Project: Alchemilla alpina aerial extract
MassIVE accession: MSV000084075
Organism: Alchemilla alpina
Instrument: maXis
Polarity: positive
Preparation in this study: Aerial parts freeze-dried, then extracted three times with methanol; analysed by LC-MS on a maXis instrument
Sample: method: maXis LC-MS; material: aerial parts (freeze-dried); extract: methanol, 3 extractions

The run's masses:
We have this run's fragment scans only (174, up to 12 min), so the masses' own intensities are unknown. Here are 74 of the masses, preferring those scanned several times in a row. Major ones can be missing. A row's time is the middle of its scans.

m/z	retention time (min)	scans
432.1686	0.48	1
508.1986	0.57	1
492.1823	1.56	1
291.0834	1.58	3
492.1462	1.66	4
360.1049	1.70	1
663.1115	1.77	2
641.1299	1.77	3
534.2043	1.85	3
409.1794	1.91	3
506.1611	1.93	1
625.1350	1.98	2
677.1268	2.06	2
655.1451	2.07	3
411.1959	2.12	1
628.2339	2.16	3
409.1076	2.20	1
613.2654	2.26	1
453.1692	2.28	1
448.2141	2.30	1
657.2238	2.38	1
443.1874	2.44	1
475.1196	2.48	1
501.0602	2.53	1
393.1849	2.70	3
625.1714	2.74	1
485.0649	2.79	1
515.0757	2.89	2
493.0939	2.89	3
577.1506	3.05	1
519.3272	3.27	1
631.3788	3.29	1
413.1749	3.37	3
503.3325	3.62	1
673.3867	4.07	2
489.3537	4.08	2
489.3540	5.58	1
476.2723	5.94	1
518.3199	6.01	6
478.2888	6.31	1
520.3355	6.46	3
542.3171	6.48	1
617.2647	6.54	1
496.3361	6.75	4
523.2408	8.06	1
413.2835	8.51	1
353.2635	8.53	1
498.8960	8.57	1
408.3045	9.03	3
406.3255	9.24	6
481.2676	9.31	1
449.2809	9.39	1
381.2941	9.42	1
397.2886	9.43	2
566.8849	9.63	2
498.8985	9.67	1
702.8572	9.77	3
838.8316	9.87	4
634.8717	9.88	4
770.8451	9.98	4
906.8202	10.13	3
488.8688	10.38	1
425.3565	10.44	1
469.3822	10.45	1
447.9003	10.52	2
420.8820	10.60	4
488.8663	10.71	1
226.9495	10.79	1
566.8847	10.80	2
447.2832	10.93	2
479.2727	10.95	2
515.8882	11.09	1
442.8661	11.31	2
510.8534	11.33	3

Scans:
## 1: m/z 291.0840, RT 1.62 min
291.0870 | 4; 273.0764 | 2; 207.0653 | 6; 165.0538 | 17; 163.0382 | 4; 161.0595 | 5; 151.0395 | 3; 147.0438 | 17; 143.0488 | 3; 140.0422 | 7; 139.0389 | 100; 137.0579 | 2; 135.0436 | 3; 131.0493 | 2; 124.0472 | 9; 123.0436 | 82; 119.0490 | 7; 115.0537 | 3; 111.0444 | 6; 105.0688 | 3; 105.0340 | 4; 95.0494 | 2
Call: Putatively epicatechin (C15H14O6, [M+H]+): Oc1cc(O)c2c(c1)OC(c1ccc(O)c(O)c1)C(O)C2 The spectrum does not separate it from 3`,4,4`,5,7-Pentahydroxyflavan (Oc1cc(O)c2c(c1)OC(c1ccc(O)c(O)c1)CC2O). Class: Phenylpropanoids and polyketides / Flavonoids.
Peak assignments: 111.0444 C6H7O2+; 115.0537 C9H7+; 119.0490 C8H7O+; 123.0436 C7H7O2+; 131.0493 C9H7O+; 135.0436 C8H7O2+; 139.0389 C7H7O3+; 143.0488 C10H7O+; 147.0438 C9H7O2+; 151.0395 C8H7O3+; 161.0595 C10H9O2+; 163.0382 C9H7O3+; 165.0538 C9H9O3+; 207.0653 C11H11O4+ loss of C4H4O2; 291.0870 C15H15O6+ precursor

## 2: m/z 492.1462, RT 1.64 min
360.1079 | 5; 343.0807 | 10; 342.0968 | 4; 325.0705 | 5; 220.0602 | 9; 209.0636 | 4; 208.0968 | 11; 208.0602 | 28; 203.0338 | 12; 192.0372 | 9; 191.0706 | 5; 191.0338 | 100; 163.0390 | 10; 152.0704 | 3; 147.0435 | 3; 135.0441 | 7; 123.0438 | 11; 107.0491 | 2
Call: Likely formula C23H25NO11 ([M+H]+, ion C23H26NO11+).
Peak assignments: 123.0438 C7H7O2+; 135.0441 C8H7O2+; 163.0390 C9H7O3+; 191.0338 C10H7O4+; 191.0706 C11H11O3+; 203.0338 C11H7O4+; 208.0602 C10H10NO4+; 208.0968 C11H14NO3+; 220.0602 C11H10NO4+; 325.0705 C18H13O6+; 343.0807 C18H15O7+; 360.1079 C18H18NO7+

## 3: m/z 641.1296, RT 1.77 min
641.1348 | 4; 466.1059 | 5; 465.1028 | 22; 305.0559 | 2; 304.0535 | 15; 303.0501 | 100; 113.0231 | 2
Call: Tentatively Nelumboside, O=C(O)C1OC(Oc2c(-c3ccc(O)c(O)c3)oc3cc(O)cc(O)c3c2=O)C(O)C(O)C1OC1OC(CO)C(O)C(O)C1O or a related isomer (C27H28O18, [M+H]+).
Peak assignments: 303.0501 C15H11O7+; 465.1028 C21H21O12+; 641.1348 C27H29O18+ precursor

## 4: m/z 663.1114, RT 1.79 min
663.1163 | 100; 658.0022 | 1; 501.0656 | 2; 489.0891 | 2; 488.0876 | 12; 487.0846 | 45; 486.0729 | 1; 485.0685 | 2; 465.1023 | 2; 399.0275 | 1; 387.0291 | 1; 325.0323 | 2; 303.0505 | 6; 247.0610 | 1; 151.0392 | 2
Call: Comes out with scan 3, and together they fit one molecule, C27H28O18, as [M+H]+ there and [M+Na]+ here. That would make the ion C27H28NaO18+.
Peak assignments: 303.0505 C15H11O7+; 325.0323 C15H10NaO7+; 465.1023 C21H21O12+; 485.0685 C21H18NaO12+; 487.0846 C21H20NaO12+; 663.1163 C27H28NaO18+ precursor

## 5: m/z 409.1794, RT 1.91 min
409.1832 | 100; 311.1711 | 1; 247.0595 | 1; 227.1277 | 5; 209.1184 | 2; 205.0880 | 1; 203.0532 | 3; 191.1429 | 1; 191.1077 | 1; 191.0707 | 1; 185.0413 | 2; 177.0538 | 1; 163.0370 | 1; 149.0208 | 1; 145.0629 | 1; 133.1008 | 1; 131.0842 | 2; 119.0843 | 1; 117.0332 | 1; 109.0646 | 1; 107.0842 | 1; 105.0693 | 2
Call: Likely formula C19H30O8 ([M+Na]+, ion C19H30NaO8+).
Candidates for C19H30O8 [M+Na]+, with the chance of each: CC(=O)C=CC12OC1(C)CC(OC1OC(CO)C(O)C(O)C1O)CC2(C)C 0.06; Citroside A, CC(=O)C=C=C1C(C)(C)CC(O)CC1(C)OC1OC(CO)C(O)C(O)C1O 0.04; something else 0.90
Peak assignments: 105.0693 C8H9+; 109.0646 C7H9O+; 117.0332 C8H5O+; 133.1008 C10H13+; 145.0629 C8H10NaO+; 149.0208 C6H6NaO3+; 163.0370 C7H8NaO3+; 177.0538 C10H9O3+; 185.0413 C6H10NaO5+; 191.0707 C11H11O3+; 191.1429 C13H19O+; 203.0532 C6H12NaO6+; 227.1277 C12H19O4+; 311.1711 C13H27O8+ loss of C6H3Na; 409.1832 C19H30NaO8+ precursor

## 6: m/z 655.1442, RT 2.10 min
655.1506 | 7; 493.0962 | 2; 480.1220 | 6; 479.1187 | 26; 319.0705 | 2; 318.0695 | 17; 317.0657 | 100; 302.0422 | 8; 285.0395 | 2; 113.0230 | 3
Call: Level 3: related to the [M+H]+ ion of Isorhamnetin-3,7-di-O-glucoside, COc1cc(-c2oc3cc(OC4OC(CO)C(O)C(O)C4O)cc(O)c3c(=O)c2OC2OC(CO)C(O)C(O)C2O)ccc1O, with +O -H2 (+13.9793 Da). That gives C28H30O18 ([M+H]+). Reads as CH2 oxidized to a carbonyl.
Peak assignments: 317.0657 C16H13O7+; 479.1187 C22H23O12+; 493.0962 C22H21O13+; 655.1506 C28H31O18+ precursor

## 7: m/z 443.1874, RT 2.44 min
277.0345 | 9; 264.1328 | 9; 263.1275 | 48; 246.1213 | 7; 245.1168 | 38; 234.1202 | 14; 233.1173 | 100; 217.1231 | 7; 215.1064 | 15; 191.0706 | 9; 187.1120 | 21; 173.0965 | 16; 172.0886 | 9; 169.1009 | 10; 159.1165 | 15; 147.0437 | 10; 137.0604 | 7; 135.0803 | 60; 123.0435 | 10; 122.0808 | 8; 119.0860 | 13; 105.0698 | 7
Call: [M+H]+ of C21H30O10; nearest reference C1(OCC2(C)CC(=O)C=C(C)C2(O)C=CC(C)=CC(=O)O)OC(CO)C(O)C(O)C1O, or a close isomer. Class: Lipids and lipid-like molecules / Prenol lipids.
Peak assignments: 105.0698 C8H9+; 119.0860 C9H11+; 135.0803 C9H11O+; 159.1165 C12H15+; 169.1009 C13H13+; 173.0965 C12H13O+; 187.1120 C13H15O+; 215.1064 C14H15O2+; 217.1231 C14H17O2+; 233.1173 C14H17O3+; 245.1168 C15H17O3+; 263.1275 C15H19O4+

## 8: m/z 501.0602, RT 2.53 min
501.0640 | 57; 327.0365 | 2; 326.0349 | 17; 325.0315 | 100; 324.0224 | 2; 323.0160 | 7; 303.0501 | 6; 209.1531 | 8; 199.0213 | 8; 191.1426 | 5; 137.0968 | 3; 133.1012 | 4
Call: Likely Quercetin-3-O-glucuronide, O=C(O)C1OC(Oc2c(-c3ccc(O)c(O)c3)oc3cc(O)cc(O)c3c2=O)C(O)C(O)C1O or a close isomer (C21H18O13, [M+Na]+). Likely class: Flavonoids.
Peak assignments: 199.0213 C6H8NaO6+; 303.0501 C15H11O7+; 323.0160 C15H8NaO7+; 325.0315 C15H10NaO7+; 501.0640 C21H18NaO13+ precursor

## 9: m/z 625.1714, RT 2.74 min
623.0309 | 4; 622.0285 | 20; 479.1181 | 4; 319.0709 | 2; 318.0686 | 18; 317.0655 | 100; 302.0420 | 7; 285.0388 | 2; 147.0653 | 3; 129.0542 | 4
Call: Neutral formula C28H32O16 ([M+H]+); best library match isorhamnetin-3-O-rutinoside, SMILES COc1cc(-c2oc3cc(O)cc(O)c3c(=O)c2OC2OC(COC3OC(C)C(O)C(O)C3O)C(O)C(O)C2O)ccc1O. Alternative with the same formula: Isorhamnetin 3-O-neohesperidoside (COc1cc(-c2oc3cc(O)cc(O)c3c(=O)c2OC2OC(CO)C(O)C(O)C2OC2OC(C)C(O)C(O)C2O)ccc1O). Class: Flavonoids.
Peak assignments: 129.0542 C6H9O3+; 285.0388 C15H9O6+; 317.0655 C16H13O7+; 479.1181 C22H23O12+

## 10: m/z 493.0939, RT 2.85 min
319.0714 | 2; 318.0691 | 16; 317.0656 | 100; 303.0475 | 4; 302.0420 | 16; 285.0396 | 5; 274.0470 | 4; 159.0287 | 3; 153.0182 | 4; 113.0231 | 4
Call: Likely formula C22H20O13 ([M+H]+, ion C22H21O13+). Likely class: Flavonoids.
Peak assignments: 113.0231 C5H5O3+; 285.0396 C15H9O6+; 302.0420 C15H10O7+•; 317.0656 C16H13O7+

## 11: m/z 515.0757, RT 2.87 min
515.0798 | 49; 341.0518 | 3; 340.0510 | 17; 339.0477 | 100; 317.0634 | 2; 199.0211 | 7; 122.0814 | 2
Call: Appears at about the same time as scan 10, and the two masses fit one molecule, C22H20O13, as [M+H]+ there and [M+Na]+ here. That would make the ion C22H20NaO13+.
Peak assignments: 199.0211 C6H8NaO6+; 339.0477 C16H12NaO7+; 515.0798 C22H20NaO13+ precursor

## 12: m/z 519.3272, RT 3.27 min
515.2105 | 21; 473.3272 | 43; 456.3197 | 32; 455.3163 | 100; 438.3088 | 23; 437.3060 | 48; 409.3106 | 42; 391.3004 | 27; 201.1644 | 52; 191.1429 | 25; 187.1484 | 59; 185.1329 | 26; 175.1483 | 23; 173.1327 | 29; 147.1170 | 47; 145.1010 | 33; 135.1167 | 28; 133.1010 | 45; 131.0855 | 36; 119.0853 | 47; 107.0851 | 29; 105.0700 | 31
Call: Tentatively CC1(C)CCC2(C(=O)O)CCC3(C)C(=CCC4C5(C)CC(O)C(O)C(C)(C(=O)O)C5CCC43C)C2C1O or a related isomer (C30H46O7, [M+H]+). Likely class: Prenol lipids.
Peak assignments: 105.0700 C8H9+; 107.0851 C8H11+; 119.0853 C9H11+; 131.0855 C10H11+; 133.1010 C10H13+; 135.1167 C10H15+; 145.1010 C11H13+; 147.1170 C11H15+; 173.1327 C13H17+; 175.1483 C13H19+; 185.1329 C14H17+; 187.1484 C14H19+; 191.1429 C13H19O+; 201.1644 C15H21+; 391.3004 C28H39O+; 409.3106 C28H41O2+; 437.3060 C29H41O3+; 455.3163 C29H43O4+ loss of CH2O2 + H2O; 473.3272 C29H45O5+ loss of CH2O2

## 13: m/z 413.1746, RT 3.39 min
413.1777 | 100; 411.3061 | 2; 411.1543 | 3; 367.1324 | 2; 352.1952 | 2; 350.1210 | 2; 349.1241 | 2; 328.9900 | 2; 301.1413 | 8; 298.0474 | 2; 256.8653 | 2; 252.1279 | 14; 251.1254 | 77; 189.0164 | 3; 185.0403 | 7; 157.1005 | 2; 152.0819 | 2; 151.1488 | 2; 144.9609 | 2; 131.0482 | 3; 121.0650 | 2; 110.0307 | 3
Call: Likely formula C18H30O9 ([M+Na]+, ion C18H30NaO9+).
Peak assignments: 131.0482 C9H7O+; 251.1254 C12H20NaO4+; 413.1777 C18H30NaO9+ precursor

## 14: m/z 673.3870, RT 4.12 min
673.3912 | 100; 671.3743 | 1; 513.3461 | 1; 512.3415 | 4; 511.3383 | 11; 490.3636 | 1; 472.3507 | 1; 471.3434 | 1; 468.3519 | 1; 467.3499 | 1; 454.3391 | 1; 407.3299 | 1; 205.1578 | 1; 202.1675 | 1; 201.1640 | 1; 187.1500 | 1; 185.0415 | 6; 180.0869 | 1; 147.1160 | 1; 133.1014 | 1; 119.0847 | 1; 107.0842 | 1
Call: Likely formula C36H58O10 ([M+Na]+, ion C36H58NaO10+). Likely class: Prenol lipids.
Candidates for C36H58O10 [M+Na]+, with the chance of each: Pedunculoside, CC1CCC2(C(=O)OC3OC(CO)C(O)C(O)C3O)CCC3(C)C(=CCC4C5(C)CCC(O)C(C)(CO)C5CCC43C)C2C1(C)O 0.07; CC1C(CO)CCC2(C(=O)OC3OC(CO)C(O)C(O)C3O)CCC3(C)C(=CCC4C5(C)CC(O)C(O)C(C)(C)C5CCC43C)C12 0.04; Rosamultin, CC1CCC2(C(=O)OC3OC(CO)C(O)C(O)C3O)CCC3(C)C(=CCC4C5(C)CC(O)C(O)C(C)(C)C5CCC43C)C2C1(C)O 0.03; something else 0.86
Peak assignments: 119.0847 C9H11+; 133.1014 C10H13+; 147.1160 C11H15+; 185.0415 C6H10NaO5+; 201.1640 C15H21+; 205.1578 C14H21O+; 471.3434 C28H48NaO4+; 472.3507 C28H49NaO4+•; 511.3383 C30H48NaO5+; 673.3912 C36H58NaO10+ precursor

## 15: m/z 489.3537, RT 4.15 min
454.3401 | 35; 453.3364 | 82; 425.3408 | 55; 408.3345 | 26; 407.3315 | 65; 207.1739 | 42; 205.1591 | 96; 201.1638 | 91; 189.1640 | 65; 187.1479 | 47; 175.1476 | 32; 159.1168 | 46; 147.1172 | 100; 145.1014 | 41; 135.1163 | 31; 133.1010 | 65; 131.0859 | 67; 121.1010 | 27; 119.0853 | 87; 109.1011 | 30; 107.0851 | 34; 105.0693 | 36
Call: Level 3: C30H48O5 | [M+H]+ | euscaphic acid or isomer | CC1CCC2(C(=O)O)CCC3(C)C(=CCC4C5(C)CC(O)C(O)C(C)(C)C5CCC43C)C2C1(C)O The isomer arjunic acid (CC1(C)CCC2(C(=O)O)CCC3(C)C(=CCC4C5(C)CC(O)C(O)C(C)(C)C5CCC43C)C2C1O) fits about as well.
Peak assignments: 105.0693 C8H9+; 107.0851 C8H11+; 109.1011 C8H13+; 119.0853 C9H11+; 121.1010 C9H13+; 131.0859 C10H11+; 133.1010 C10H13+; 135.1163 C10H15+; 145.1014 C11H13+; 147.1172 C11H15+; 159.1168 C12H15+; 175.1476 C13H19+; 187.1479 C14H19+; 189.1640 C14H21+; 201.1638 C15H21+; 205.1591 C14H21O+; 207.1739 C14H23O+; 407.3315 C29H43O+; 425.3408 C29H45O2+ loss of CH2O2 + H2O

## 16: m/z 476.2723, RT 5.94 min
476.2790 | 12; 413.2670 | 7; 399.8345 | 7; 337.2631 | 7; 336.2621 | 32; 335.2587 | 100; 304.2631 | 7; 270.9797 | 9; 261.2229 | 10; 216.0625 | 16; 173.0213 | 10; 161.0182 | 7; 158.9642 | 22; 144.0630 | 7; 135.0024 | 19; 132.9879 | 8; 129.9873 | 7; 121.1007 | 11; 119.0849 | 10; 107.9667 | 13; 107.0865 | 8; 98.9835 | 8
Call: lysophosphatidylethanolamine; LPE 18:3; C23H42NO7P; [M+H]+.
Peak assignments: 98.9835 H4O4P+; 119.0849 C9H11+; 121.1007 C9H13+; 173.0213 C3H10O6P+; 216.0625 C5H15NO6P+; 304.2631 C20H34NO+; 335.2587 C21H35O3+; 476.2790 C23H43NO7P+ precursor

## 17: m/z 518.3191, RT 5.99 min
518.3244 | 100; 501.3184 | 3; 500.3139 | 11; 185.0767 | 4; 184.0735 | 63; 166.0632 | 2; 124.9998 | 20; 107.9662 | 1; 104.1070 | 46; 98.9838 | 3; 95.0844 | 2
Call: [M+H]+ of LPC 18:3, C26H48NO7P (rule-based lipid annotation). The chain is known only by its carbons and double bonds.
Peak assignments: 98.9838 H4O4P+; 104.1070 C5H14NO+; 124.9998 C2H6O4P+; 184.0735 C5H15NO4P+; 500.3139 C26H47NO6P+ loss of H2O; 518.3244 C26H49NO7P+ precursor

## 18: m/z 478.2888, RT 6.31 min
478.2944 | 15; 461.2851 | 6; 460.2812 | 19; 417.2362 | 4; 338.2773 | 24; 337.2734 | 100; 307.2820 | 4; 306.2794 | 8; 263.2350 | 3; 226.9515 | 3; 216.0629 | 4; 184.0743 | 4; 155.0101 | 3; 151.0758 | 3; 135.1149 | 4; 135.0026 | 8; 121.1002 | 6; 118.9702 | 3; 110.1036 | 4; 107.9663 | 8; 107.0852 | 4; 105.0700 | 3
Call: Fragments are those of a lysophosphatidylethanolamine. Mass fits LPE 18:2, C23H44NO7P, as [M+H]+.
Peak assignments: 107.0852 C8H11+; 121.1002 C9H13+; 216.0629 C5H15NO6P+; 306.2794 C20H36NO+; 337.2734 C21H37O3+; 460.2812 C23H43NO6P+ loss of H2O; 478.2944 C23H45NO7P+ precursor

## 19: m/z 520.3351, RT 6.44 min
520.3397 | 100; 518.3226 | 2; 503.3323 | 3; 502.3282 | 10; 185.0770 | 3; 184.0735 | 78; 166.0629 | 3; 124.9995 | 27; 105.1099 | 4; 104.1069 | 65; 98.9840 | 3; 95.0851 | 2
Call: LPC 18:2, C26H50NO7P, [M+H]+; lysophosphatidylcholine by its class-specific fragments.
Peak assignments: 104.1069 C5H14NO+; 124.9995 C2H6O4P+; 184.0735 C5H15NO4P+; 502.3282 C26H49NO6P+ loss of H2O; 520.3397 C26H51NO7P+ precursor

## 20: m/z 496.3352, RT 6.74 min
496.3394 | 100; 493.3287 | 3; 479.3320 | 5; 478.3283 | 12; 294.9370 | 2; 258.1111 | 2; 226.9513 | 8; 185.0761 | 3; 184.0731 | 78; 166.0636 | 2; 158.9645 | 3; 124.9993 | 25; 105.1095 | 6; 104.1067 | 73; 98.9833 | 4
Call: Lipid: LPC 16:0 (C24H50NO7P, [M+H]+).
Peak assignments: 98.9833 H4O4P+; 104.1067 C5H14NO+; 124.9993 C2H6O4P+; 184.0731 C5H15NO4P+; 478.3283 C24H49NO6P+ loss of H2O

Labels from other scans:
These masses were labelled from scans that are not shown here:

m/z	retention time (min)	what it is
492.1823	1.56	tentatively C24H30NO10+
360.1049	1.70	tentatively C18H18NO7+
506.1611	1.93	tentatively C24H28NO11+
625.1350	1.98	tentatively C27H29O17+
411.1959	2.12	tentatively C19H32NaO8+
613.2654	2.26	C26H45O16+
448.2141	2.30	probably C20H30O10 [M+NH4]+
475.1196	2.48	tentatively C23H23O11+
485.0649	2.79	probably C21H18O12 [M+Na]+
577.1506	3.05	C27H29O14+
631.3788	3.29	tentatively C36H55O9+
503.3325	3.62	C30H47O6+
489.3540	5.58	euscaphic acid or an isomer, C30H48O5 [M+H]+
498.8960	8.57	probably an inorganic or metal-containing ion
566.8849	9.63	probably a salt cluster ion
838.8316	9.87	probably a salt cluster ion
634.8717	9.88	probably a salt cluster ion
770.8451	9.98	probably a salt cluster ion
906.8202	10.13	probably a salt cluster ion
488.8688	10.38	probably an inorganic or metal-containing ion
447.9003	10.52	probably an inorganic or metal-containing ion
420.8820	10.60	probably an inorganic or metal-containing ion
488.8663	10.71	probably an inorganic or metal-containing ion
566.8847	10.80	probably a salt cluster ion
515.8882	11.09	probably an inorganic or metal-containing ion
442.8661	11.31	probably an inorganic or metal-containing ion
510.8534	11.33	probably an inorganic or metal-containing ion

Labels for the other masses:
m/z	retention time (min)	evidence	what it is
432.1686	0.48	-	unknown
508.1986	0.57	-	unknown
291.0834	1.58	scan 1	putatively epicatechin or an isomer, C15H14O6 [M+H]+
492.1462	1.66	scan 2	probably C23H25NO11 [M+H]+
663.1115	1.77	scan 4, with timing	probably [M+Na]+ of the molecule that gives 641.1299 (tentatively Nelumboside or an isomer)
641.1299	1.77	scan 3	tentatively Nelumboside or an isomer, C27H28O18 [M+H]+
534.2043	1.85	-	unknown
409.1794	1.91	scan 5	probably C19H30O8 [M+Na]+
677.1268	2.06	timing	probably [M+Na]+ of the molecule that gives 655.1451 (C28H30O18)
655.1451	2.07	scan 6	probably C28H30O18 [M+H]+
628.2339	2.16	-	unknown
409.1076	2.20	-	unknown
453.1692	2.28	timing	probably [M+Na]+ of the molecule that gives 448.2141 (C20H30O10)
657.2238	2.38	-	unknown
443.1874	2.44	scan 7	tentatively CC(C=CC1(O)C(C)=CC(=O)CC1(C)COC1OC(CO)C(O)C(O)C1O)=CC(=O)O or an isomer, C21H30O10 [M+H]+
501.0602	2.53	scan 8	likely Quercetin-3-O-glucuronide or an isomer, C21H18O13 [M+Na]+
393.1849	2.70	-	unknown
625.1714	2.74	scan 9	putatively isorhamnetin-3-O-rutinoside or an isomer, C28H32O16 [M+H]+
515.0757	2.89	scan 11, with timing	probably [M+Na]+ of the molecule that gives 493.0939 (C22H20O13)
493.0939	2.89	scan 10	probably C22H20O13 [M+H]+
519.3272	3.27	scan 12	tentatively CC1(C)CCC2(C(=O)O)CCC3(C)C(=CCC4C5(C)CC(O)C(O)C(C)(C(=O)O)C5CCC43C)C2C1O or an isomer, C30H46O7 [M+H]+
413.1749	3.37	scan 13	probably C18H30O9 [M+Na]+
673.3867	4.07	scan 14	probably C36H58O10 [M+Na]+
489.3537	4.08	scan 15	tentatively euscaphic acid or an isomer, C30H48O5 [M+H]+
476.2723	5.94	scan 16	LPE 18:3, C23H42NO7P [M+H]+
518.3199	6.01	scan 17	LPC 18:3, C26H48NO7P [M+H]+
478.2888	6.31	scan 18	LPE 18:2, C23H44NO7P [M+H]+
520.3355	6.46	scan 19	LPC 18:2, C26H50NO7P [M+H]+
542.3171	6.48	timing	probably [M+Na]+ of the molecule that gives 520.3355 (LPC 18:2)
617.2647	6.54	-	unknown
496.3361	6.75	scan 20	LPC 16:0, C24H50NO7P [M+H]+
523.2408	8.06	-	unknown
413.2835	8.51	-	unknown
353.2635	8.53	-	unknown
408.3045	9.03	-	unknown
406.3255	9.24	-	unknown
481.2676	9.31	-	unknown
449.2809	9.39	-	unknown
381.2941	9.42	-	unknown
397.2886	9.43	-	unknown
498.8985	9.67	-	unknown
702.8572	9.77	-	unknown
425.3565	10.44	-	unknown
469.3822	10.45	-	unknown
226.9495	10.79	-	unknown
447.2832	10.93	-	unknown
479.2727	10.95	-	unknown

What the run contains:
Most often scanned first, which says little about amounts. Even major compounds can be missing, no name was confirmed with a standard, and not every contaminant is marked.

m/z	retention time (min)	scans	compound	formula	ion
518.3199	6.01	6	LPC 18:3	C26H48NO7P	[M+H]+
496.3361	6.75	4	LPC 16:0	C24H50NO7P	[M+H]+
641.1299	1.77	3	tentatively Nelumboside or an isomer	C27H28O18	[M+H]+
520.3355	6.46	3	LPC 18:2	C26H50NO7P	[M+H]+
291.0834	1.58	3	putatively epicatechin or an isomer	C15H14O6	[M+H]+
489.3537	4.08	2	tentatively euscaphic acid or an isomer	C30H48O5	[M+H]+
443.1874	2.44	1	tentatively CC(C=CC1(O)C(C)=CC(=O)CC1(C)COC1OC(CO)C(O)C(O)C1O)=CC(=O)O or an isomer	C21H30O10	[M+H]+
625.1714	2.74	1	putatively isorhamnetin-3-O-rutinoside or an isomer	C28H32O16	[M+H]+
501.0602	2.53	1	likely Quercetin-3-O-glucuronide or an isomer	C21H18O13	[M+Na]+
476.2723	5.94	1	LPE 18:3	C23H42NO7P	[M+H]+
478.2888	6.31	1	LPE 18:2	C23H44NO7P	[M+H]+
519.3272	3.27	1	tentatively CC1(C)CCC2(C(=O)O)CCC3(C)C(=CCC4C5(C)CC(O)C(O)C(C)(C(=O)O)C5CCC43C)C2C1O or an isomer	C30H46O7	[M+H]+